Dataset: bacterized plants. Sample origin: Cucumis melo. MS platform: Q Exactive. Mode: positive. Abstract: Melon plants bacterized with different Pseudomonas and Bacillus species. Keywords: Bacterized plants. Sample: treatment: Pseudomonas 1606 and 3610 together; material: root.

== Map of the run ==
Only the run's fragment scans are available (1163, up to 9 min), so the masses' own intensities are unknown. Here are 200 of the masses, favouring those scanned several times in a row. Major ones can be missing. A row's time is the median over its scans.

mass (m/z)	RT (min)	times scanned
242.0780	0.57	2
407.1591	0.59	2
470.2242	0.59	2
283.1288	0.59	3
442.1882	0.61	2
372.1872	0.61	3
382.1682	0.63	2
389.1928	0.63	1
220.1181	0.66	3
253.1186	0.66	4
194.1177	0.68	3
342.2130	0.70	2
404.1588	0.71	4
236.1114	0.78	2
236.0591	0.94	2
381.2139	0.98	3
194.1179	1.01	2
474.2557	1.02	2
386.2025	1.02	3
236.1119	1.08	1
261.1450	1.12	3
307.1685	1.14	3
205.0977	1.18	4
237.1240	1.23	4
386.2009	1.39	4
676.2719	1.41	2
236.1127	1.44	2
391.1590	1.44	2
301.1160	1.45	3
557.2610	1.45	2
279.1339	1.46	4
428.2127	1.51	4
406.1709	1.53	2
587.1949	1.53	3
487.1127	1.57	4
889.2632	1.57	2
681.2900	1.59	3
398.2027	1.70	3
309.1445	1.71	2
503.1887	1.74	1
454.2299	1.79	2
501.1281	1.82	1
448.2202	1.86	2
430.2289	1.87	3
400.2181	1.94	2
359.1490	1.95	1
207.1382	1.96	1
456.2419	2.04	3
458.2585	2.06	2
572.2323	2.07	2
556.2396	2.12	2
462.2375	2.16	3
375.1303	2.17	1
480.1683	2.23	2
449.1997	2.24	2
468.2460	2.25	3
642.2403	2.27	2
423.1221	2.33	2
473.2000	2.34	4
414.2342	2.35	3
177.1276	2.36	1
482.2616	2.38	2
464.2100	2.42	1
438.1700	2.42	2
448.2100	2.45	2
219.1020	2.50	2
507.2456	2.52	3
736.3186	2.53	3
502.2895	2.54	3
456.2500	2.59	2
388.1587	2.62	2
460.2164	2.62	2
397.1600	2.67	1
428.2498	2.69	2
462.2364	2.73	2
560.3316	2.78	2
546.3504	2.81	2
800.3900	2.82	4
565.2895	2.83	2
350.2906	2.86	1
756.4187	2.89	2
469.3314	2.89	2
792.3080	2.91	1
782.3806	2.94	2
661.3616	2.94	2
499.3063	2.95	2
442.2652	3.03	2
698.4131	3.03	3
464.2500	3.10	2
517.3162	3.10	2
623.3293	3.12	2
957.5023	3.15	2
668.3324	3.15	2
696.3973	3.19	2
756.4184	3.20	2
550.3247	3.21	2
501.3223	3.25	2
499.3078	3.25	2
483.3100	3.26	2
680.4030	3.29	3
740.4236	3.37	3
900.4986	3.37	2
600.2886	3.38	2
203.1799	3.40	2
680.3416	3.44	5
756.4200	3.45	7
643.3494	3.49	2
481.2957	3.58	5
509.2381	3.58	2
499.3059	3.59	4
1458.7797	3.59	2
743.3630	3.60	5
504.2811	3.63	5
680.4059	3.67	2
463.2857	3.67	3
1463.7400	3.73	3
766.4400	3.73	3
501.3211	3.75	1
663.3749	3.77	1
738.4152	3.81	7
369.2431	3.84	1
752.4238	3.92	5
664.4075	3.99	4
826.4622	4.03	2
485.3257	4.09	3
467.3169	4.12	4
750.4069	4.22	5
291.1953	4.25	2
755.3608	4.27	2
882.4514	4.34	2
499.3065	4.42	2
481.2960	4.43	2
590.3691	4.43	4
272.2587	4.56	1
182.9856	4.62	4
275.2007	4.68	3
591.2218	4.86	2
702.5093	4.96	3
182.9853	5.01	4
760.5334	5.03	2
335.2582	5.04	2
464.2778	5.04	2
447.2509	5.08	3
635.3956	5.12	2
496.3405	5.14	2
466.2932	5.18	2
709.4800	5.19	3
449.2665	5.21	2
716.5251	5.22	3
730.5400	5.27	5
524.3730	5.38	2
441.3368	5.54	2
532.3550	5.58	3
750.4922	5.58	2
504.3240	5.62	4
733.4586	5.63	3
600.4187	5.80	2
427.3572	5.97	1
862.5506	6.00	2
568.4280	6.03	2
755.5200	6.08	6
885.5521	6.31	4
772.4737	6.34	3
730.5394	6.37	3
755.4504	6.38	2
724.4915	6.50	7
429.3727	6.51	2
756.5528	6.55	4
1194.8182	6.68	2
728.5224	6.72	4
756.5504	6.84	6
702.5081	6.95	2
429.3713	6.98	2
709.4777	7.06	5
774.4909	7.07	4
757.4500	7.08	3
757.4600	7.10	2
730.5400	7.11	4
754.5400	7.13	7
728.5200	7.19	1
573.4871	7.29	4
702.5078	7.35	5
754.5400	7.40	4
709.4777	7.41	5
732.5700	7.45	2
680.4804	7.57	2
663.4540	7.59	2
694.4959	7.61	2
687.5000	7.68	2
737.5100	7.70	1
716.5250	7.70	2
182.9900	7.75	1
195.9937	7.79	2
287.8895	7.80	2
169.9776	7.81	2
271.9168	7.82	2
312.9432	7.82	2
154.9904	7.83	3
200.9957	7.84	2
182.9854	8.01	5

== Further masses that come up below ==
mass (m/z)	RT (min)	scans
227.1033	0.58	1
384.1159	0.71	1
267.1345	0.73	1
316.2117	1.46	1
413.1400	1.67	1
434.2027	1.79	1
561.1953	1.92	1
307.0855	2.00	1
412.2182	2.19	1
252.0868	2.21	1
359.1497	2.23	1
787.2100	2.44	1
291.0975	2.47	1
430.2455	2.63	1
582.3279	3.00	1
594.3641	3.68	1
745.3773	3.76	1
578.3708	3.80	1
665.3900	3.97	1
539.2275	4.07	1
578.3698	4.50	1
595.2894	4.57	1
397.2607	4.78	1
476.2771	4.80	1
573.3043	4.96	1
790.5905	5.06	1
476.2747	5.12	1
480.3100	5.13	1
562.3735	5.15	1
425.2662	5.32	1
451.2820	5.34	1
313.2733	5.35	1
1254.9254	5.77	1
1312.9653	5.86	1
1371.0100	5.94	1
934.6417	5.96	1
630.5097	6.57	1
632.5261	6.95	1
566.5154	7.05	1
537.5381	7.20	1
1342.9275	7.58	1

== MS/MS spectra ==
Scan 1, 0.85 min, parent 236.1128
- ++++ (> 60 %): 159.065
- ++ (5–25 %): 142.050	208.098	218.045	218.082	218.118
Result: [M+NH4]+ of C9H14O6, probably triacetin, CC(=O)OCC(COC(C)=O)OC(C)=O. A better scan would help confirm this.
Possible structures for C9H14O6 [M+NH4]+ (probability):
- triacetin, CC(=O)OCC(COC(C)=O)OC(C)=O (76%)
- 1,1-diacetyloxypropan-2-yl acetate, CC(=O)OC(C)C(OC(C)=O)OC(C)=O (4%)
- other (20%)
Assigned peaks:
- 159.065 = C7H11O4+ (C2H7NO2 lost)

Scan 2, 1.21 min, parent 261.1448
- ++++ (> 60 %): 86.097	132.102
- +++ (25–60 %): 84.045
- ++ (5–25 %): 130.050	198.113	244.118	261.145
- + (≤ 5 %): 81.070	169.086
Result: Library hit: gamma-Glutamylleucine; C11H20N2O5; [M+H]+; CC(C)CC(N=C(O)CCC(N)C(=O)O)C(=O)O. Stereochemistry is not determined. Class: Organic acids and derivatives > Carboxylic acids and derivatives.
Assigned peaks:
- 261.145 = precursor
- 244.118 = C11H18NO5+ (NH3 lost)
- 198.113 = C10H16NO3+ (CH5NO2 lost)
- 169.086 = C9H13O3+ (C2H8N2O2 lost)
- 132.102 = C6H14NO2+
- 130.050 = C5H8NO3+
- 86.097 = C5H12N+
- 84.045 = C4H6NO+

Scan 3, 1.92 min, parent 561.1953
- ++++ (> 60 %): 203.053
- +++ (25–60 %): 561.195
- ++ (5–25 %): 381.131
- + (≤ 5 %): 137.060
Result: Tanegoside (Not validated), C26H34O12, [M+Na]+, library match (level 2). SMILES OC1C(O)C(CO)OC(OC(c2ccc(O)c(OC)c2)C2COC(c3ccc(O)c(OC)c3)C2CO)C1O Isomers are not excluded. Belongs to Lignan glycosides.
Assigned peaks:
- 561.195 = precursor
- 381.131 = C20H22NaO6+
- 203.053 = C6H12NaO6+
- 137.060 = C8H9O2+

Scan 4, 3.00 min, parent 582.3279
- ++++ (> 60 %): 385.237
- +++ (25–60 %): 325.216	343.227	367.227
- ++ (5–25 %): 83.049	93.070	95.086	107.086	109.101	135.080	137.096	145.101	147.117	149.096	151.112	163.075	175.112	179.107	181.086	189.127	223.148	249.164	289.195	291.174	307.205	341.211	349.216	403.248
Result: [M+NH4]+ of C30H44O10; a weak lead is CC(=O)C1C(O)CC2(C)C3CC=C4C(CC(OC5OC(CO)C(O)C(O)C5O)C(=O)C4(C)C)C3(C)C(=O)CC12C or something close to it. Likely class: Steroids and steroid derivatives.
Possible structures for C30H44O10 [M+NH4]+ (probability):
- CC(=O)C1C(O)CC2(C)C3CC=C4C(CC(OC5OC(CO)C(O)C(O)C5O)C(=O)C4(C)C)C3(C)C(=O)CC12C (39%)
- other (61%)
Assigned peaks:
- 403.248 = C24H35O5+
- 385.237 = C24H33O4+
- 343.227 = C22H31O3+
- 341.211 = C22H29O3+
- 325.216 = C22H29O2+
- 307.205 = C22H27O+
- 291.174 = C21H23O+
- 289.195 = C22H25+
- 249.164 = C19H21+
- 223.148 = C17H19+
- 189.127 = C13H17O+
- 181.086 = C10H13O3+
- 179.107 = C11H15O2+
- 175.112 = C12H15O+
- 163.075 = C10H11O2+
- 151.112 = C10H15O+
- 149.096 = C10H13O+
- 147.117 = C11H15+
- 145.101 = C11H13+
- 137.096 = C9H13O+
- 135.080 = C9H11O+
- 109.101 = C8H13+
- 107.086 = C8H11+
- 95.086 = C7H11+
- 93.070 = C7H9+
- 83.049 = C5H7O+

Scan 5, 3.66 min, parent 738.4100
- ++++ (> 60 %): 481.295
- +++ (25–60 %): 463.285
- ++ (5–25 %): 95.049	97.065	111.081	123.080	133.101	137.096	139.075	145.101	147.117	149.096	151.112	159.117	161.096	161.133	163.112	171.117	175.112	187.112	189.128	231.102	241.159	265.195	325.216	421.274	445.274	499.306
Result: Level 2: Cucurbitacin B 2-O-beta-D-glucoside | C38H56O13 | [M+NH4]+ | CC(=O)OC(C)(C)C=CC(=O)C(C)(O)C1C(O)CC2(C)C3CC=C4C(CC(OC5OC(CO)C(O)C(O)C5O)C(=O)C4(C)C)C3(C)C(=O)CC12C Stereochemistry is not determined. Class: Lipids and lipid-like molecules > Steroids and steroid derivatives.
Assigned peaks:
- 481.295 = C30H41O5+
- 421.274 = C28H37O3+
- 325.216 = C22H29O2+
- 265.195 = C20H25+
- 241.159 = C17H21O+
- 231.102 = C14H15O3+
- 189.128 = C13H17O+
- 187.112 = C13H15O+
- 175.112 = C12H15O+
- 171.117 = C13H15+
- 163.112 = C11H15O+
- 161.133 = C12H17+
- 161.096 = C11H13O+
- 159.117 = C12H15+
- 151.112 = C10H15O+
- 149.096 = C10H13O+
- 147.117 = C11H15+
- 145.101 = C11H13+
- 139.075 = C8H11O2+
- 137.096 = C9H13O+
- 133.101 = C10H13+
- 123.080 = C8H11O+
- 111.081 = C7H11O+
- 97.065 = C6H9O+
- 95.049 = C6H7O+

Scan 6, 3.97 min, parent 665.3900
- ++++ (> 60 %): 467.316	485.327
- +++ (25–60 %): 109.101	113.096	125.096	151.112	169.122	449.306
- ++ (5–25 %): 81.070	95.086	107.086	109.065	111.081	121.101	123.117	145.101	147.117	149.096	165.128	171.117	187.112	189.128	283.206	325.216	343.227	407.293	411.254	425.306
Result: [M+H]+ of C36H56O11; a weak lead is C=C(C)CCC(=O)C(C)(O)C1C(O)CC2(C)C3CC=C4C(CC(O)C(OC5OC(CO)C(O)C(O)C5O)C4(C)C)C3(C)C(=O)CC12C or something close to it. Likely class: Steroids and steroid derivatives.
Assigned peaks:
- 485.327 = C30H45O5+
- 467.316 = C30H43O4+
- 425.306 = C28H41O3+
- 411.254 = C26H35O4+
- 407.293 = C28H39O2+
- 343.227 = C22H31O3+
- 325.216 = C22H29O2+
- 283.206 = C20H27O+
- 189.128 = C13H17O+
- 187.112 = C13H15O+
- 171.117 = C13H15+
- 169.122 = C10H17O2+
- 165.128 = C11H17O+
- 151.112 = C10H15O+
- 149.096 = C10H13O+
- 147.117 = C11H15+
- 145.101 = C11H13+
- 125.096 = C8H13O+
- 123.117 = C9H15+
- 121.101 = C9H13+
- 113.096 = C7H13O+
- 111.081 = C7H11O+
- 109.101 = C8H13+
- 109.065 = C7H9O+
- 107.086 = C8H11+
- 95.086 = C7H11+
- 81.070 = C6H9+

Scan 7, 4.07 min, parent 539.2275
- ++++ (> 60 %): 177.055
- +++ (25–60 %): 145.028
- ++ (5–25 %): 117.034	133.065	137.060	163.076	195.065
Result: [M+H]+ of C30H34O9, probably Hanultarin, COc1cc(C=CC(=O)OCC(Cc2ccc(O)c(OC)c2)C(CO)Cc2ccc(O)c(OC)c2)ccc1O. Likely class: Dibenzylbutane lignans.
Possible structures for C30H34O9 [M+H]+ (probability):
- Hanultarin, COc1cc(C=CC(=O)OCC(Cc2ccc(O)c(OC)c2)C(CO)Cc2ccc(O)c(OC)c2)ccc1O (75%)
- other (25%)
Assigned peaks:
- 195.065 = C10H11O4+ (piece *OC(=O)C=Cc1ccc(O)c(OC)c1)
- 177.055 = C10H9O3+ feruloyl acylium
- 163.076 = C10H11O2+
- 145.028 = C9H5O2+
- 137.060 = C8H9O2+ (piece *Cc1ccc(O)c(OC)c1)
- 133.065 = C9H9O+
- 117.034 = C8H5O+

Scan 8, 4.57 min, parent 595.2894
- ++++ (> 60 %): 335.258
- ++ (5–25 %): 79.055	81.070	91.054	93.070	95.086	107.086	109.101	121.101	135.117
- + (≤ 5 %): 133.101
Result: Probably LPI 18:3, C27H47O12P, as [M+H]+.
Assigned peaks:
- 335.258 = C21H35O3+
- 135.117 = C10H15+
- 133.101 = C10H13+
- 121.101 = C9H13+
- 109.101 = C8H13+
- 107.086 = C8H11+
- 95.086 = C7H11+
- 93.070 = C7H9+
- 91.054 = C7H7+
- 81.070 = C6H9+
- 79.055 = C6H7+

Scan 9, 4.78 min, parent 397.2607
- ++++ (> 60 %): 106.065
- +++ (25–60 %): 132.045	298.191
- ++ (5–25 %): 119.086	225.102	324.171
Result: [M+H]+ of C23H32N4O2; best candidate, uncertain: CCCCNC(=O)Nc1ccc(Cc2ccc(NC(=O)NCCCC)cc2)cc1. Likely class: Benzene and substituted derivatives.
Possible structures for C23H32N4O2 [M+H]+ (probability):
- CCCCNC(=O)Nc1ccc(Cc2ccc(NC(=O)NCCCC)cc2)cc1 (52%)
- CC(C)CNC(=O)Nc1ccc(Cc2ccc(NC(=O)NCC(C)C)cc2)cc1 (13%)
- other (35%)
Assigned peaks:
- 324.171 = C19H22N3O2+ (C4H11N lost)
- 298.191 = C18H24N3O+ (C5H9NO lost)
- 225.102 = C14H13N2O+
- 132.045 = C8H6NO+
- 119.086 = C9H11+
- 106.065 = C7H8N+

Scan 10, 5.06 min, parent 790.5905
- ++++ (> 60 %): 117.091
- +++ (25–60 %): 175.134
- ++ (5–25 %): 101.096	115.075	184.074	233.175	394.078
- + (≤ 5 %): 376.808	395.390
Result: [M+NH4]+ of C39H80O14, probably CC(O)COC(C)COC(C)COC(C)COC(C)COC(C)COC(C)COC(C)COC(C)COC(C)COC(C)COC(C)COC(C)CO. Likely class: Organooxygen compounds.
Possible structures for C39H80O14 [M+NH4]+ (probability):
- CC(O)COC(C)COC(C)COC(C)COC(C)COC(C)COC(C)COC(C)COC(C)COC(C)COC(C)COC(C)COC(C)CO (74%)
- other (26%)
Assigned peaks:
- 395.390 = C26H51O2+
- 233.175 = C12H25O4+
- 175.134 = C9H19O3+
- 117.091 = C6H13O2+
- 115.075 = C6H11O2+
- 101.096 = C6H13O+

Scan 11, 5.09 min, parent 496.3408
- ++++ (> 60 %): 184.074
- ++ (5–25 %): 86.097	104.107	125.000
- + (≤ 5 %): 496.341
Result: [M+H]+ of LPC 16:0, C24H50NO7P (rule-based lipid annotation).
Assigned peaks:
- 496.341 = precursor
- 184.074 = C5H15NO4P+
- 125.000 = C2H6O4P+
- 104.107 = C5H14NO+
- 86.097 = C5H12N+

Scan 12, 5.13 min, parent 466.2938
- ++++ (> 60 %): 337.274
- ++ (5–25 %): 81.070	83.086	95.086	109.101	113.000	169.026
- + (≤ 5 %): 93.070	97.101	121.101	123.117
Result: [M+NH4]+ of C22H41O7P; a weak lead is CCCCCC=CCC=CCCCCCCCC(=O)OCC(O)COP(=O)(O)OC or something close to it. Likely class: Glycerophospholipids.
Assigned peaks:
- 337.274 = C21H37O3+
- 169.026 = C4H10O5P+
- 123.117 = C9H15+
- 121.101 = C9H13+
- 113.000 = CH6O4P+
- 109.101 = C8H13+
- 97.101 = C7H13+
- 95.086 = C7H11+
- 93.070 = C7H9+
- 83.086 = C6H11+
- 81.070 = C6H9+

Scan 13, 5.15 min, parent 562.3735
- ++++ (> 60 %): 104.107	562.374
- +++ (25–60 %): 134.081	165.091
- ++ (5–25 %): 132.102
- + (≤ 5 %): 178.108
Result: Likely LDGCC 22:6, CCC=CCC=CCC=CCC=CCC=CCC=CCCC(=O)OCC(O)COC(OCC[N+](C)(C)C)C(=O)[O-] or a close isomer (C32H51NO7, [M+H]+).
Assigned peaks:
- 562.374 = precursor
- 178.108 = C7H16NO4+
- 165.091 = C10H13O2+
- 134.081 = C5H12NO3+
- 132.102 = C6H14NO2+
- 104.107 = C5H14NO+

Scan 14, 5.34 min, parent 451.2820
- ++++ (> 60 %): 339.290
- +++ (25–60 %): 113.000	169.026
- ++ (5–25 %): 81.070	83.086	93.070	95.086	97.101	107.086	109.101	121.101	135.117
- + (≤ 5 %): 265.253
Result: [M+H]+ of C22H43O7P; a weak lead is CCCCCCCCC=CCCCCCCCC(=O)OCC(O)COP(=O)(O)OC or something close to it. Likely class: Glycerophospholipids.
Assigned peaks:
- 339.290 = C21H39O3+
- 265.253 = C18H33O+
- 169.026 = C4H10O5P+
- 135.117 = C10H15+
- 121.101 = C9H13+
- 113.000 = CH6O4P+
- 109.101 = C8H13+
- 107.086 = C8H11+
- 97.101 = C7H13+
- 95.086 = C7H11+
- 93.070 = C7H9+
- 83.086 = C6H11+
- 81.070 = C6H9+

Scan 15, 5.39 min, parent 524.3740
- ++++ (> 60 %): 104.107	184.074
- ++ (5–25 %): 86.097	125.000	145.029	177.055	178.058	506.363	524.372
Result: Fragments are those of a lysophosphatidylcholine. Mass fits LPC 18:0, C26H54NO7P, as [M+H]+. Branching and the place of the chain on the backbone are not determined.
Assigned peaks:
- 524.372 = precursor
- 506.363 = C26H53NO6P+ (H2O lost)
- 184.074 = C5H15NO4P+
- 177.055 = C10H9O3+
- 145.029 = C9H5O2+
- 125.000 = C2H6O4P+
- 104.107 = C5H14NO+
- 86.097 = C5H12N+

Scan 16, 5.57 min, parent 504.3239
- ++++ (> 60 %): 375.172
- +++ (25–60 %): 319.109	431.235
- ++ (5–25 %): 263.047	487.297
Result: [M+NH4]+ of C29H43O4P; best candidate, uncertain: CC(C)(C)c1cc2c(c(C(C)(C)C)c1)OP(=O)(O)Oc1c(cc(C(C)(C)C)cc1C(C)(C)C)C2.
Possible structures for C29H43O4P [M+NH4]+ (probability):
- CC(C)(C)c1cc2c(c(C(C)(C)C)c1)OP(=O)(O)Oc1c(cc(C(C)(C)C)cc1C(C)(C)C)C2 (63%)
- other (37%)
Assigned peaks:
- 487.297 = C29H44O4P+ (NH3 lost)
- 431.235 = C25H36O4P+ (C4H11N lost)
- 375.172 = C21H28O4P+
- 319.109 = C17H20O4P+
- 263.047 = C13H12O4P+

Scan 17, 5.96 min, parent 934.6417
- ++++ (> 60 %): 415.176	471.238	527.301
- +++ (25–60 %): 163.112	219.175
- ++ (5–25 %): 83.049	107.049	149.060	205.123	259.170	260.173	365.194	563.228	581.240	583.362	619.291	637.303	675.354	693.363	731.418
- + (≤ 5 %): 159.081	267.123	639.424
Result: [M+NH4]+ of C56H84O10, probably CC(C)(C)c1cc(CCC(=O)OCC(CO)(COC(=O)CCc2cc(C(C)(C)C)c(O)c(C(C)(C)C)c2)COC(=O)CCc2cc(C(C)(C)C)c(O)c(C(C)(C)C)c2)cc(C(C)(C)C)c1O.
Possible structures for C56H84O10 [M+NH4]+ (probability):
- CC(C)(C)c1cc(CCC(=O)OCC(CO)(COC(=O)CCc2cc(C(C)(C)C)c(O)c(C(C)(C)C)c2)COC(=O)CCc2cc(C(C)(C)C)c(O)c(C(C)(C)C)c2)cc(C(C)(C)C)c1O (74%)
- other (26%)
Assigned peaks:
- 693.363 = C40H53O10+
- 639.424 = C39H59O7+
- 637.303 = C36H45O10+
- 583.362 = C35H51O7+
- 581.240 = C32H37O10+
- 527.301 = C31H43O7+
- 471.238 = C27H35O7+
- 415.176 = C23H27O7+
- 267.123 = C14H19O5+
- 259.170 = C17H23O2+
- 219.175 = C15H23O+ (piece *Cc1cc(C(C)(C)C)c(O)c(C(C)(C)C)c1)
- 205.123 = C13H17O2+
- 163.112 = C11H15O+
- 159.081 = C11H11O+
- 149.060 = C9H9O2+
- 107.049 = C7H7O+ hydroxybenzyl
- 83.049 = C5H7O+

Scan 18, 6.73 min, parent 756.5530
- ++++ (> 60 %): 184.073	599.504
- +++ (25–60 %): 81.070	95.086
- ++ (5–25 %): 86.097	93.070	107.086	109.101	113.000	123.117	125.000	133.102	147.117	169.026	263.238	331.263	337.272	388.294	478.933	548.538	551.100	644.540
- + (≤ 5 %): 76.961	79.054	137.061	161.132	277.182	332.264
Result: Lipid: PC 34:3 (C42H78NO8P, [M+H]+).
Assigned peaks:
- 644.540 = C37H75NO5P+
- 599.504 = C39H67O4+
- 548.538 = C36H70NO2+
- 331.263 = C22H35O2+
- 263.238 = C18H31O+
- 184.073 = C5H15NO4P+
- 169.026 = C4H10O5P+
- 161.132 = C12H17+
- 147.117 = C11H15+
- 133.102 = C10H13+
- 125.000 = C2H6O4P+
- 123.117 = C9H15+
- 113.000 = CH6O4P+
- 109.101 = C8H13+
- 107.086 = C8H11+
- 95.086 = C7H11+
- 93.070 = C7H9+
- 86.097 = C5H12N+
- 81.070 = C6H9+
- 79.054 = C6H7+

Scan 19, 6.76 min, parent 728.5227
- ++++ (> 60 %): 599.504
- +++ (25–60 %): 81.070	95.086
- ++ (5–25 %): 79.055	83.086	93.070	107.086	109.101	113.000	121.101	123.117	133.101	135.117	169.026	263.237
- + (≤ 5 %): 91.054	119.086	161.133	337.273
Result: Likely CCCCCC=CCC=CCCCCCCCC(=O)OCC(COP(=O)(O)OC)OC(=O)CCCCCCCC=CCC=CCCCCC or a close isomer (C40H71O8P, [M+NH4]+). Likely class: Glycerophospholipids.
Assigned peaks:
- 599.504 = C39H67O4+
- 337.273 = C21H37O3+
- 263.237 = C18H31O+
- 169.026 = C4H10O5P+
- 161.133 = C12H17+
- 135.117 = C10H15+
- 133.101 = C10H13+
- 123.117 = C9H15+
- 121.101 = C9H13+
- 119.086 = C9H11+
- 113.000 = CH6O4P+
- 109.101 = C8H13+
- 107.086 = C8H11+
- 95.086 = C7H11+
- 93.070 = C7H9+
- 91.054 = C7H7+
- 83.086 = C6H11+
- 81.070 = C6H9+
- 79.055 = C6H7+

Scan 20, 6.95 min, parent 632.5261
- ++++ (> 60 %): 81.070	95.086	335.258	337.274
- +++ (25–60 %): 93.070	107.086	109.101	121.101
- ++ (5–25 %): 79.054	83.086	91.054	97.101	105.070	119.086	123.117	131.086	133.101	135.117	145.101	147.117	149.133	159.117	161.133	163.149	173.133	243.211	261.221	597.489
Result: DG 18:2_18:3, C39H66O5, [M+NH4]+; diacylglycerol by its class-specific fragments. Double-bond positions are not determined.
Assigned peaks:
- 597.489 = C39H65O4+ (H2O + NH3 lost)
- 337.274 = C21H37O3+
- 335.258 = C21H35O3+
- 261.221 = C18H29O+
- 243.211 = C18H27+
- 173.133 = C13H17+
- 163.149 = C12H19+
- 161.133 = C12H17+
- 159.117 = C12H15+
- 149.133 = C11H17+
- 147.117 = C11H15+
- 145.101 = C11H13+
- 135.117 = C10H15+
- 133.101 = C10H13+
- 131.086 = C10H11+
- 123.117 = C9H15+
- 121.101 = C9H13+
- 119.086 = C9H11+
- 109.101 = C8H13+
- 107.086 = C8H11+
- 105.070 = C8H9+
- 97.101 = C7H13+
- 95.086 = C7H11+
- 93.070 = C7H9+
- 91.054 = C7H7+
- 83.086 = C6H11+
- 81.070 = C6H9+
- 79.054 = C6H7+

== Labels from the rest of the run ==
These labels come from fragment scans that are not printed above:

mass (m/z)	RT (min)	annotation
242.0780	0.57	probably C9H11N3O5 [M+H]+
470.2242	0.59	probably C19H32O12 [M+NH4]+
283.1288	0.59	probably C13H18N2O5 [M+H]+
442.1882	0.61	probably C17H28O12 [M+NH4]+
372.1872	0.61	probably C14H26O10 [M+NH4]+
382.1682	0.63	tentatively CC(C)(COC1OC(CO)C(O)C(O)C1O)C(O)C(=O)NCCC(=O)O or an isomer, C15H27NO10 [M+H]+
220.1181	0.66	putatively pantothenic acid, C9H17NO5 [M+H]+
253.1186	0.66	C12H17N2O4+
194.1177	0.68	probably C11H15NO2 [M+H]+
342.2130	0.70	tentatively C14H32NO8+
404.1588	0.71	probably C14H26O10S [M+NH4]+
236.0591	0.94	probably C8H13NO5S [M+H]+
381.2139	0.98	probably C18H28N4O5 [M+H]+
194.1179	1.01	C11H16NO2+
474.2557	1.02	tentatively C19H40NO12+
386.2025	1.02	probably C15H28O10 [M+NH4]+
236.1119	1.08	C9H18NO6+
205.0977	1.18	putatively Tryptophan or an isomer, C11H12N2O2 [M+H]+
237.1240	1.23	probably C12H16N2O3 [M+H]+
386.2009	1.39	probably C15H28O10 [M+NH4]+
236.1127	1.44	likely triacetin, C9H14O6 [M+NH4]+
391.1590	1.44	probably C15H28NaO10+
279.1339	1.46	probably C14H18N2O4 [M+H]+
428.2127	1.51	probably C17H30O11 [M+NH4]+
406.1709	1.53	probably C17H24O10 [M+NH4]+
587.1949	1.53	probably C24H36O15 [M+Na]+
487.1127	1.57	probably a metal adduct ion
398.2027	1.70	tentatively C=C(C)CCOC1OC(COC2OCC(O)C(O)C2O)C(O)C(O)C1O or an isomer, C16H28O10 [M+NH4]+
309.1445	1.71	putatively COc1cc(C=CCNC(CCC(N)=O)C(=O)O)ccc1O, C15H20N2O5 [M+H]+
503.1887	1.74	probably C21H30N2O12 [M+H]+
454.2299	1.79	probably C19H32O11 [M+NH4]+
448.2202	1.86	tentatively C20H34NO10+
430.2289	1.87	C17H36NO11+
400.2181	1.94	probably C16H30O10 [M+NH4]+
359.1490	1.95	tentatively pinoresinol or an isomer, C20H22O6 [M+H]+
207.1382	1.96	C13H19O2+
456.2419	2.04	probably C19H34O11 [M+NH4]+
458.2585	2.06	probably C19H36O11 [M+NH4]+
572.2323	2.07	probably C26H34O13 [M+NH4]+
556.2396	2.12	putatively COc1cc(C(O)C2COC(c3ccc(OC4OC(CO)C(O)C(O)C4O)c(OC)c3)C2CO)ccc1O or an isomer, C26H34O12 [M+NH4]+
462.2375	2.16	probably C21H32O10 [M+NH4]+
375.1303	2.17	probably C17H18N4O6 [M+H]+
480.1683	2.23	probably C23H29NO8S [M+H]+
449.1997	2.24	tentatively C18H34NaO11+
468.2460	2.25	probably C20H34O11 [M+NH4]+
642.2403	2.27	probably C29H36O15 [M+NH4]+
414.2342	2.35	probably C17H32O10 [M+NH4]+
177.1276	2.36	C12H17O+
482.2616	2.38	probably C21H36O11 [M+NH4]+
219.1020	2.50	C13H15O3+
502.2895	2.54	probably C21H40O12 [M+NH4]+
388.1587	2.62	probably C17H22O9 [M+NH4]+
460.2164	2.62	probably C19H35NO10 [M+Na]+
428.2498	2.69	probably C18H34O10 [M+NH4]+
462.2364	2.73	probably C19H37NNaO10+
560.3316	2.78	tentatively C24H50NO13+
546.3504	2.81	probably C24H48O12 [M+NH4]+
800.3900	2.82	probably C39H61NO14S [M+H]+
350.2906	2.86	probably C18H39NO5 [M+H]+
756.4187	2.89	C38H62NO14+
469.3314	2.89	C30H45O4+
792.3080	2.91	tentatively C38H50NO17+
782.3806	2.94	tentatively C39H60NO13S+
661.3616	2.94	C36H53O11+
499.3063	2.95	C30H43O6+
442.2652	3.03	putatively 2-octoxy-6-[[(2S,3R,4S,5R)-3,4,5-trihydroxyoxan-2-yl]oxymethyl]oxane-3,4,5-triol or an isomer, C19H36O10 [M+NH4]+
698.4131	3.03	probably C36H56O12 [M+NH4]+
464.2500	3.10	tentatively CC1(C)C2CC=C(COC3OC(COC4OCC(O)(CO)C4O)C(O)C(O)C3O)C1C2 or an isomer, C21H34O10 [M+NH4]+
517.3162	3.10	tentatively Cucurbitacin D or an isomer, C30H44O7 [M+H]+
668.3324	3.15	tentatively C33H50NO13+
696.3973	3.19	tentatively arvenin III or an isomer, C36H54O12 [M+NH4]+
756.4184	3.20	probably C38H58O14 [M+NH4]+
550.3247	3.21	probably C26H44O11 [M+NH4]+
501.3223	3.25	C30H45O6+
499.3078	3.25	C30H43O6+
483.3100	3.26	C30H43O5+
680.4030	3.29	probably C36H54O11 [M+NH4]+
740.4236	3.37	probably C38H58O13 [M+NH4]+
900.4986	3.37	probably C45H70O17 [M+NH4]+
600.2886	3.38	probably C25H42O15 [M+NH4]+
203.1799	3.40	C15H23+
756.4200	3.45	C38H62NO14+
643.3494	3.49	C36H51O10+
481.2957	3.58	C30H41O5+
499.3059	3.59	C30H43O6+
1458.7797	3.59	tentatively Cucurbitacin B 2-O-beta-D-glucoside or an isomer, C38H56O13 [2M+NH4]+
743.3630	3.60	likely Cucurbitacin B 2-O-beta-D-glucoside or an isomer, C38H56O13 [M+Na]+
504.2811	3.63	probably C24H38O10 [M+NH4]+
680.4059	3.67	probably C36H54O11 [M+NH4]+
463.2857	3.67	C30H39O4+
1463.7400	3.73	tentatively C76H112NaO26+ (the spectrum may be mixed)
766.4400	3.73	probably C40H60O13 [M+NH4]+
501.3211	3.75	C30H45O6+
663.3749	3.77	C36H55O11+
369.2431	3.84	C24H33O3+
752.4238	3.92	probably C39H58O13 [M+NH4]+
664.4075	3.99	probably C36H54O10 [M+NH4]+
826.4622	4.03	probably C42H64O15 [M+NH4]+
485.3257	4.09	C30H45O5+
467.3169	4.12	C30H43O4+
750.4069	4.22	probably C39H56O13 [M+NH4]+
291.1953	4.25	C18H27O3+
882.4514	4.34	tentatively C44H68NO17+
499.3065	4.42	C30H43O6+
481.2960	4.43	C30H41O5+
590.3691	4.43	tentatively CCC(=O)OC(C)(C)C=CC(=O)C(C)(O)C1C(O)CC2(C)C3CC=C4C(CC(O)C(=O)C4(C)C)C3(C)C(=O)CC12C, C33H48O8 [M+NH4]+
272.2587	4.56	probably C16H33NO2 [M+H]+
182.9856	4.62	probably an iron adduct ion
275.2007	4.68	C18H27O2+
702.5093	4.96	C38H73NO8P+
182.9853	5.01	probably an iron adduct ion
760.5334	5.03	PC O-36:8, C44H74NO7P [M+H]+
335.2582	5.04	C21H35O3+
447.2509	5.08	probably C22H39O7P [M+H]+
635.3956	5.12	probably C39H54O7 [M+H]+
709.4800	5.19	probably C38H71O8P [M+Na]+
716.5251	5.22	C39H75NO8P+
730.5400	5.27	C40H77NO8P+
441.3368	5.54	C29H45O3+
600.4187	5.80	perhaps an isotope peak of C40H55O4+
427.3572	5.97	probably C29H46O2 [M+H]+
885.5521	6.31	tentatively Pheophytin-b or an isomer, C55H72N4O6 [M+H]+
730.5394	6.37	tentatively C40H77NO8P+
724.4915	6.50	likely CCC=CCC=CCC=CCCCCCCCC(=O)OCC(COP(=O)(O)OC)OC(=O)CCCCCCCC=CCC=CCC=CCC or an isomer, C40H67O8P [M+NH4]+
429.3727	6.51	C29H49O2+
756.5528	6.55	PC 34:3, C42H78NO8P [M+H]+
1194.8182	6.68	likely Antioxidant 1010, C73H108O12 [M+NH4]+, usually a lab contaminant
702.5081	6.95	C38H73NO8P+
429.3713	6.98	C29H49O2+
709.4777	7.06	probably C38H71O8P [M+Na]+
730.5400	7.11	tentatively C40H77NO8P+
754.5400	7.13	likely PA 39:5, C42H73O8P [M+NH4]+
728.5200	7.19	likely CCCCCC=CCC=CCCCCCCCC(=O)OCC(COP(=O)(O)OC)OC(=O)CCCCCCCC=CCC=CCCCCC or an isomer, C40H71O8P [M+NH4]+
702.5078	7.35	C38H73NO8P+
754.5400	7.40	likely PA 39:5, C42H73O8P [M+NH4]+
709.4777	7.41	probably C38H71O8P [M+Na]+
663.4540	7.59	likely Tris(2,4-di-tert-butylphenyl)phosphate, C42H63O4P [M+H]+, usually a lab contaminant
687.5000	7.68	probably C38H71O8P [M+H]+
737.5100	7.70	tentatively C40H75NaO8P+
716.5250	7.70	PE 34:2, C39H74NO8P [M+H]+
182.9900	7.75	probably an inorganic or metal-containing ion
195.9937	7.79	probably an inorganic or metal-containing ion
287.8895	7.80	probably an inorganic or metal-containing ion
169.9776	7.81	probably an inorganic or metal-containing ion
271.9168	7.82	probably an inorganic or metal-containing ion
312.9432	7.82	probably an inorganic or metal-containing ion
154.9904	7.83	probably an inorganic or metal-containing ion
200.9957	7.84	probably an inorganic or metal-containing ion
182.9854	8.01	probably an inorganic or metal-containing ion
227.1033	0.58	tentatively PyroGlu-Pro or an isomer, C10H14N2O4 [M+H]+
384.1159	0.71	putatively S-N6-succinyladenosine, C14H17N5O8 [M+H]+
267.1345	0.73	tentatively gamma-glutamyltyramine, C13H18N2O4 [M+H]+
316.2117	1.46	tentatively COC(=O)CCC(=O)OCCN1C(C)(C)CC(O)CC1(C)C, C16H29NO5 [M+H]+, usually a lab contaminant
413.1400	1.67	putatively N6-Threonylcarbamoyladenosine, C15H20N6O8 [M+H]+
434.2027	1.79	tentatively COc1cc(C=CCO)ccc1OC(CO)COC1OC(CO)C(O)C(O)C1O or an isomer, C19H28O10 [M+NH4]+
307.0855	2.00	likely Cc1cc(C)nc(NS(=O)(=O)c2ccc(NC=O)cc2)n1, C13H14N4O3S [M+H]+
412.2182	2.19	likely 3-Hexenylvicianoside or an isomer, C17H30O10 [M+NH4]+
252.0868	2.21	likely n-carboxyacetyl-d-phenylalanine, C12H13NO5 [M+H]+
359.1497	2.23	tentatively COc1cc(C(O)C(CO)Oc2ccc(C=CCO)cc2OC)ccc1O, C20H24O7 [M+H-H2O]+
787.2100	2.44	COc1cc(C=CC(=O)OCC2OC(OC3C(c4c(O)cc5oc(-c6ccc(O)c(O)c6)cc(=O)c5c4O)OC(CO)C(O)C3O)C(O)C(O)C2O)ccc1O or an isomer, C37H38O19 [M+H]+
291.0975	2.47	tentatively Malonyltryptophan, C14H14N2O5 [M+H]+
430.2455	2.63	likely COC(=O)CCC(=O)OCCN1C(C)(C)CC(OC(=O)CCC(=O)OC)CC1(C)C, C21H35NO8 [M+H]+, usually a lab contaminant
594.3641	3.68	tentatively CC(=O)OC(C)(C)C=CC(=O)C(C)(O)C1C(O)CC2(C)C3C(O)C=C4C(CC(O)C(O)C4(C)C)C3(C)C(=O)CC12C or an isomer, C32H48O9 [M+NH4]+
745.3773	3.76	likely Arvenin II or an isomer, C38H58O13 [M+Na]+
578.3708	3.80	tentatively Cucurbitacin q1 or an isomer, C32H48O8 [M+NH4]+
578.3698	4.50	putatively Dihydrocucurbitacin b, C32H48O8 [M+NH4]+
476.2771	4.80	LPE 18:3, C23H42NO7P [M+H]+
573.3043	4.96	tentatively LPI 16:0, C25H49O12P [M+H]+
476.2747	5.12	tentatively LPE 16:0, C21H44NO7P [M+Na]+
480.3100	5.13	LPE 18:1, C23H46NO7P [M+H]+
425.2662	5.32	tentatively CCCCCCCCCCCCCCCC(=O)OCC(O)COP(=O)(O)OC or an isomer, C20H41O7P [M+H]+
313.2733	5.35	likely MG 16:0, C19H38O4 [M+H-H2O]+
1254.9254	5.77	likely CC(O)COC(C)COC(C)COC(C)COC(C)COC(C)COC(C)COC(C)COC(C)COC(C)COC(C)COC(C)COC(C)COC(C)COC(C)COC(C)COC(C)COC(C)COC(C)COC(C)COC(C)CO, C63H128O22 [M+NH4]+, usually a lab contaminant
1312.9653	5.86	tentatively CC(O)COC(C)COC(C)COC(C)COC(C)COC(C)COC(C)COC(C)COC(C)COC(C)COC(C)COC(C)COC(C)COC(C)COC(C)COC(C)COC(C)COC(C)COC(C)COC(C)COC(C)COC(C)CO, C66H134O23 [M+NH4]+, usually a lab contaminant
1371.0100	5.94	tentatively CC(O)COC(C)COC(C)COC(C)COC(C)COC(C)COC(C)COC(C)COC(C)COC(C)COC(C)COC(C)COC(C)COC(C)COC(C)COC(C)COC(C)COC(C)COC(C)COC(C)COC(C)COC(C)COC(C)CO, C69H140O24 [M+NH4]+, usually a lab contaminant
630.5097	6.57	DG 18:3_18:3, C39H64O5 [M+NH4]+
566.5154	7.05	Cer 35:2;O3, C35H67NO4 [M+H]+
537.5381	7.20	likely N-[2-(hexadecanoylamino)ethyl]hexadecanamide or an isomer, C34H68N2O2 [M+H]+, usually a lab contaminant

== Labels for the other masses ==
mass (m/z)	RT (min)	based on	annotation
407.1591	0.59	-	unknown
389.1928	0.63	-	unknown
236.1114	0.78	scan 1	likely triacetin, C9H14O6 [M+NH4]+
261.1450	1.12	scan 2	putatively gamma-Glutamylleucine or an isomer, C11H20N2O5 [M+H]+
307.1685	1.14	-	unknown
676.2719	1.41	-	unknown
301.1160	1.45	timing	probably [M+Na]+ of the molecule that gives 279.1339 (C14H18N2O4)
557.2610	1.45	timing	probably [2M+H]+ of the molecule that gives 279.1339 (C14H18N2O4)
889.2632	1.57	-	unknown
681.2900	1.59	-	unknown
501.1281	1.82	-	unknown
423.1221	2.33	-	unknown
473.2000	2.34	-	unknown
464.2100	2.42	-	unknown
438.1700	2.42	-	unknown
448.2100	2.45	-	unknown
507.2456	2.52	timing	probably [M+Na]+ of the molecule that gives 502.2895 (C21H40O12)
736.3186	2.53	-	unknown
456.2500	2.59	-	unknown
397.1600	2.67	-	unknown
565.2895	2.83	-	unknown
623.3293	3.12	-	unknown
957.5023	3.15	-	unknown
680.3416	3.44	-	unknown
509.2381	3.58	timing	probably [M+Na]+ of the molecule that gives 504.2811 (C24H38O10)
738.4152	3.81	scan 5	putatively Cucurbitacin B 2-O-beta-D-glucoside or an isomer, C38H56O13 [M+NH4]+
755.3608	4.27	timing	probably [M+Na]+ of the molecule that gives 750.4069 (C39H56O13)
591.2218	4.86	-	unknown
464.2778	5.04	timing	probably [M+NH4]+ of the molecule that gives 447.2509 (C22H39O7P)
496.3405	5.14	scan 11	LPC 16:0, C24H50NO7P [M+H]+
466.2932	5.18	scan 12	tentatively CCCCCC=CCC=CCCCCCCCC(=O)OCC(O)COP(=O)(O)OC or an isomer, C22H41O7P [M+NH4]+
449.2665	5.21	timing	probably [M+H]+ of the molecule that gives 466.2932 (tentatively CCCCCC=CCC=CCCCCCCCC(=O)OCC(O)COP(=O)(O)OC or an isomer)
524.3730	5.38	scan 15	LPC 18:0, C26H54NO7P [M+H]+
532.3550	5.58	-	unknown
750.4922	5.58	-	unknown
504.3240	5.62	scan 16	tentatively CC(C)(C)c1cc2c(c(C(C)(C)C)c1)OP(=O)(O)Oc1c(cc(C(C)(C)C)cc1C(C)(C)C)C2, C29H43O4P [M+NH4]+, usually a lab contaminant
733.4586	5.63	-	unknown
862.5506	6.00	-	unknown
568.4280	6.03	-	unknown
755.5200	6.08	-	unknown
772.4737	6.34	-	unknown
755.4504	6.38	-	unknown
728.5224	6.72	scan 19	likely CCCCCC=CCC=CCCCCCCCC(=O)OCC(COP(=O)(O)OC)OC(=O)CCCCCCCC=CCC=CCCCCC or an isomer, C40H71O8P [M+NH4]+
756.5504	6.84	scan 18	PC 34:3, C42H78NO8P [M+H]+
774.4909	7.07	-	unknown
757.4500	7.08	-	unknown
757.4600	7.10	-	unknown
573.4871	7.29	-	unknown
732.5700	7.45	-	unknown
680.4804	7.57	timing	probably [M+NH4]+ of the molecule that gives 663.4540 (likely Tris(2,4-di-tert-butylphenyl)phosphate), usually a lab contaminant
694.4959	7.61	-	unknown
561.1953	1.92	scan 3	putatively Tanegoside (Not validated) or an isomer, C26H34O12 [M+Na]+
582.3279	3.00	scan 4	tentatively CC(=O)C1C(O)CC2(C)C3CC=C4C(CC(OC5OC(CO)C(O)C(O)C5O)C(=O)C4(C)C)C3(C)C(=O)CC12C or an isomer, C30H44O10 [M+NH4]+
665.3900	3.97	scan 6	tentatively C=C(C)CCC(=O)C(C)(O)C1C(O)CC2(C)C3CC=C4C(CC(O)C(OC5OC(CO)C(O)C(O)C5O)C4(C)C)C3(C)C(=O)CC12C or an isomer, C36H56O11 [M+H]+
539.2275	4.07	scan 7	likely Hanultarin, C30H34O9 [M+H]+
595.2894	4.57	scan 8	likely LPI 18:3, C27H47O12P [M+H]+
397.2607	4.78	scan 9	tentatively CCCCNC(=O)Nc1ccc(Cc2ccc(NC(=O)NCCCC)cc2)cc1, C23H32N4O2 [M+H]+, usually a lab contaminant
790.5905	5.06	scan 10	likely CC(O)COC(C)COC(C)COC(C)COC(C)COC(C)COC(C)COC(C)COC(C)COC(C)COC(C)COC(C)COC(C)CO, C39H80O14 [M+NH4]+, usually a lab contaminant
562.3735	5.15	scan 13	likely LDGCC 22:6 or an isomer, C32H51NO7 [M+H]+
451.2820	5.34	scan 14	tentatively CCCCCCCCC=CCCCCCCCC(=O)OCC(O)COP(=O)(O)OC or an isomer, C22H43O7P [M+H]+
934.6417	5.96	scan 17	likely CC(C)(C)c1cc(CCC(=O)OCC(CO)(COC(=O)CCc2cc(C(C)(C)C)c(O)c(C(C)(C)C)c2)COC(=O)CCc2cc(C(C)(C)C)c(O)c(C(C)(C)C)c2)cc(C(C)(C)C)c1O, C56H84O10 [M+NH4]+, usually a lab contaminant
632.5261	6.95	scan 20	DG 18:2_18:3, C39H66O5 [M+NH4]+
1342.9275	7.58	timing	probably [2M+NH4]+ of the molecule that gives 663.4540 (likely Tris(2,4-di-tert-butylphenyl)phosphate), usually a lab contaminant

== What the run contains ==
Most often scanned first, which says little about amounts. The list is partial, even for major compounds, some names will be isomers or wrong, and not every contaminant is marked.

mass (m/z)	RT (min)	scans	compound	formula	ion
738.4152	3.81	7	putatively Cucurbitacin B 2-O-beta-D-glucoside or an isomer	C38H56O13	[M+NH4]+
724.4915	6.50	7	likely CCC=CCC=CCC=CCCCCCCCC(=O)OCC(COP(=O)(O)OC)OC(=O)CCCCCCCC=CCC=CCC=CCC or an isomer	C40H67O8P	[M+NH4]+
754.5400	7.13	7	likely PA 39:5	C42H73O8P	[M+NH4]+
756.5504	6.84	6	PC 34:3	C42H78NO8P	[M+H]+
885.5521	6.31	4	tentatively Pheophytin-b or an isomer	C55H72N4O6	[M+H]+
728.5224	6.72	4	likely CCCCCC=CCC=CCCCCCCCC(=O)OCC(COP(=O)(O)OC)OC(=O)CCCCCCCC=CCC=CCCCCC or an isomer	C40H71O8P	[M+NH4]+
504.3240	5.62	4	tentatively CC(C)(C)c1cc2c(c(C(C)(C)C)c1)OP(=O)(O)Oc1c(cc(C(C)(C)C)cc1C(C)(C)C)C2, usually a lab contaminant	C29H43O4P	[M+NH4]+
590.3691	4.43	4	tentatively CCC(=O)OC(C)(C)C=CC(=O)C(C)(O)C1C(O)CC2(C)C3CC=C4C(CC(O)C(=O)C4(C)C)C3(C)C(=O)CC12C	C33H48O8	[M+NH4]+
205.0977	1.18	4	putatively Tryptophan or an isomer	C11H12N2O2	[M+H]+
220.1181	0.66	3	putatively pantothenic acid	C9H17NO5	[M+H]+
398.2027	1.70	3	tentatively C=C(C)CCOC1OC(COC2OCC(O)C(O)C2O)C(O)C(O)C1O or an isomer	C16H28O10	[M+NH4]+
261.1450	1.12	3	putatively gamma-Glutamylleucine or an isomer	C11H20N2O5	[M+H]+
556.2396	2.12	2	putatively COc1cc(C(O)C2COC(c3ccc(OC4OC(CO)C(O)C(O)C4O)c(OC)c3)C2CO)ccc1O or an isomer	C26H34O12	[M+NH4]+
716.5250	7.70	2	PE 34:2	C39H74NO8P	[M+H]+
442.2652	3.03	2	putatively 2-octoxy-6-[[(2S,3R,4S,5R)-3,4,5-trihydroxyoxan-2-yl]oxymethyl]oxane-3,4,5-triol or an isomer	C19H36O10	[M+NH4]+
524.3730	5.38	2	LPC 18:0	C26H54NO7P	[M+H]+
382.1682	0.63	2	tentatively CC(C)(COC1OC(CO)C(O)C(O)C1O)C(O)C(=O)NCCC(=O)O or an isomer	C15H27NO10	[M+H]+
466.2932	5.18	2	tentatively CCCCCC=CCC=CCCCCCCCC(=O)OCC(O)COP(=O)(O)OC or an isomer	C22H41O7P	[M+NH4]+
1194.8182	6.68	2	likely Antioxidant 1010, usually a lab contaminant	C73H108O12	[M+NH4]+
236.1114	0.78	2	likely triacetin	C9H14O6	[M+NH4]+
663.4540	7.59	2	likely Tris(2,4-di-tert-butylphenyl)phosphate, usually a lab contaminant	C42H63O4P	[M+H]+
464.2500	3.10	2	tentatively CC1(C)C2CC=C(COC3OC(COC4OCC(O)(CO)C4O)C(O)C(O)C3O)C1C2 or an isomer	C21H34O10	[M+NH4]+
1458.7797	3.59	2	tentatively Cucurbitacin B 2-O-beta-D-glucoside or an isomer	C38H56O13	[2M+NH4]+
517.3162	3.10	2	tentatively Cucurbitacin D or an isomer	C30H44O7	[M+H]+
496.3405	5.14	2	LPC 16:0	C24H50NO7P	[M+H]+
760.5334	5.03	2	PC O-36:8	C44H74NO7P	[M+H]+
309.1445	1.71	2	putatively COc1cc(C=CCNC(CCC(N)=O)C(=O)O)ccc1O	C15H20N2O5	[M+H]+
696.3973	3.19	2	tentatively arvenin III or an isomer	C36H54O12	[M+NH4]+
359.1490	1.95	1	tentatively pinoresinol or an isomer	C20H22O6	[M+H]+
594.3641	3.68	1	tentatively CC(=O)OC(C)(C)C=CC(=O)C(C)(O)C1C(O)CC2(C)C3C(O)C=C4C(CC(O)C(O)C4(C)C)C3(C)C(=O)CC12C or an isomer	C32H48O9	[M+NH4]+
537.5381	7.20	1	likely N-[2-(hexadecanoylamino)ethyl]hexadecanamide or an isomer, usually a lab contaminant	C34H68N2O2	[M+H]+
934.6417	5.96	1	likely CC(C)(C)c1cc(CCC(=O)OCC(CO)(COC(=O)CCc2cc(C(C)(C)C)c(O)c(C(C)(C)C)c2)COC(=O)CCc2cc(C(C)(C)C)c(O)c(C(C)(C)C)c2)cc(C(C)(C)C)c1O, usually a lab contaminant	C56H84O10	[M+NH4]+
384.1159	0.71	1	putatively S-N6-succinyladenosine	C14H17N5O8	[M+H]+
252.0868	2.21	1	likely n-carboxyacetyl-d-phenylalanine	C12H13NO5	[M+H]+
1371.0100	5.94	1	tentatively CC(O)COC(C)COC(C)COC(C)COC(C)COC(C)COC(C)COC(C)COC(C)COC(C)COC(C)COC(C)COC(C)COC(C)COC(C)COC(C)COC(C)COC(C)COC(C)COC(C)COC(C)COC(C)COC(C)CO, usually a lab contaminant	C69H140O24	[M+NH4]+
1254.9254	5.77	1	likely CC(O)COC(C)COC(C)COC(C)COC(C)COC(C)COC(C)COC(C)COC(C)COC(C)COC(C)COC(C)COC(C)COC(C)COC(C)COC(C)COC(C)COC(C)COC(C)COC(C)COC(C)CO, usually a lab contaminant	C63H128O22	[M+NH4]+
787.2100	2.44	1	COc1cc(C=CC(=O)OCC2OC(OC3C(c4c(O)cc5oc(-c6ccc(O)c(O)c6)cc(=O)c5c4O)OC(CO)C(O)C3O)C(O)C(O)C2O)ccc1O or an isomer	C37H38O19	[M+H]+
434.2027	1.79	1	tentatively COc1cc(C=CCO)ccc1OC(CO)COC1OC(CO)C(O)C(O)C1O or an isomer	C19H28O10	[M+NH4]+
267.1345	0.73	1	tentatively gamma-glutamyltyramine	C13H18N2O4	[M+H]+
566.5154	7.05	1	Cer 35:2;O3	C35H67NO4	[M+H]+
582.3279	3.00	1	tentatively CC(=O)C1C(O)CC2(C)C3CC=C4C(CC(OC5OC(CO)C(O)C(O)C5O)C(=O)C4(C)C)C3(C)C(=O)CC12C or an isomer	C30H44O10	[M+NH4]+
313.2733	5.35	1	likely MG 16:0	C19H38O4	[M+H-H2O]+
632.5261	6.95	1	DG 18:2_18:3	C39H66O5	[M+NH4]+
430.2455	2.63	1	likely COC(=O)CCC(=O)OCCN1C(C)(C)CC(OC(=O)CCC(=O)OC)CC1(C)C, usually a lab contaminant	C21H35NO8	[M+H]+
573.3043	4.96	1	tentatively LPI 16:0	C25H49O12P	[M+H]+
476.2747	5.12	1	tentatively LPE 16:0	C21H44NO7P	[M+Na]+
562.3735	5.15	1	likely LDGCC 22:6 or an isomer	C32H51NO7	[M+H]+
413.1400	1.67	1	putatively N6-Threonylcarbamoyladenosine	C15H20N6O8	[M+H]+
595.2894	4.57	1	likely LPI 18:3	C27H47O12P	[M+H]+
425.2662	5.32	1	tentatively CCCCCCCCCCCCCCCC(=O)OCC(O)COP(=O)(O)OC or an isomer	C20H41O7P	[M+H]+
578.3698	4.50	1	putatively Dihydrocucurbitacin b	C32H48O8	[M+NH4]+
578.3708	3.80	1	tentatively Cucurbitacin q1 or an isomer	C32H48O8	[M+NH4]+
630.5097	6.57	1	DG 18:3_18:3	C39H64O5	[M+NH4]+
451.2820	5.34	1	tentatively CCCCCCCCC=CCCCCCCCC(=O)OCC(O)COP(=O)(O)OC or an isomer	C22H43O7P	[M+H]+
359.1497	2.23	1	tentatively COc1cc(C(O)C(CO)Oc2ccc(C=CCO)cc2OC)ccc1O	C20H24O7	[M+H-H2O]+
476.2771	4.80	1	LPE 18:3	C23H42NO7P	[M+H]+
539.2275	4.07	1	likely Hanultarin	C30H34O9	[M+H]+
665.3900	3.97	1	tentatively C=C(C)CCC(=O)C(C)(O)C1C(O)CC2(C)C3CC=C4C(CC(O)C(OC5OC(CO)C(O)C(O)C5O)C4(C)C)C3(C)C(=O)CC12C or an isomer	C36H56O11	[M+H]+
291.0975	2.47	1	tentatively Malonyltryptophan	C14H14N2O5	[M+H]+
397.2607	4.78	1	tentatively CCCCNC(=O)Nc1ccc(Cc2ccc(NC(=O)NCCCC)cc2)cc1, usually a lab contaminant	C23H32N4O2	[M+H]+
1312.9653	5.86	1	tentatively CC(O)COC(C)COC(C)COC(C)COC(C)COC(C)COC(C)COC(C)COC(C)COC(C)COC(C)COC(C)COC(C)COC(C)COC(C)COC(C)COC(C)COC(C)COC(C)COC(C)COC(C)COC(C)CO, usually a lab contaminant	C66H134O23	[M+NH4]+
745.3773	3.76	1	likely Arvenin II or an isomer	C38H58O13	[M+Na]+
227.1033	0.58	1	tentatively PyroGlu-Pro or an isomer	C10H14N2O4	[M+H]+
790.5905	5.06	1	likely CC(O)COC(C)COC(C)COC(C)COC(C)COC(C)COC(C)COC(C)COC(C)COC(C)COC(C)COC(C)COC(C)CO, usually a lab contaminant	C39H80O14	[M+NH4]+
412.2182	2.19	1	likely 3-Hexenylvicianoside or an isomer	C17H30O10	[M+NH4]+
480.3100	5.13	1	LPE 18:1	C23H46NO7P	[M+H]+
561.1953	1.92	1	putatively Tanegoside (Not validated) or an isomer	C26H34O12	[M+Na]+
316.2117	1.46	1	tentatively COC(=O)CCC(=O)OCCN1C(C)(C)CC(O)CC1(C)C, usually a lab contaminant	C16H29NO5	[M+H]+
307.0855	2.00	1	likely Cc1cc(C)nc(NS(=O)(=O)c2ccc(NC=O)cc2)n1	C13H14N4O3S	[M+H]+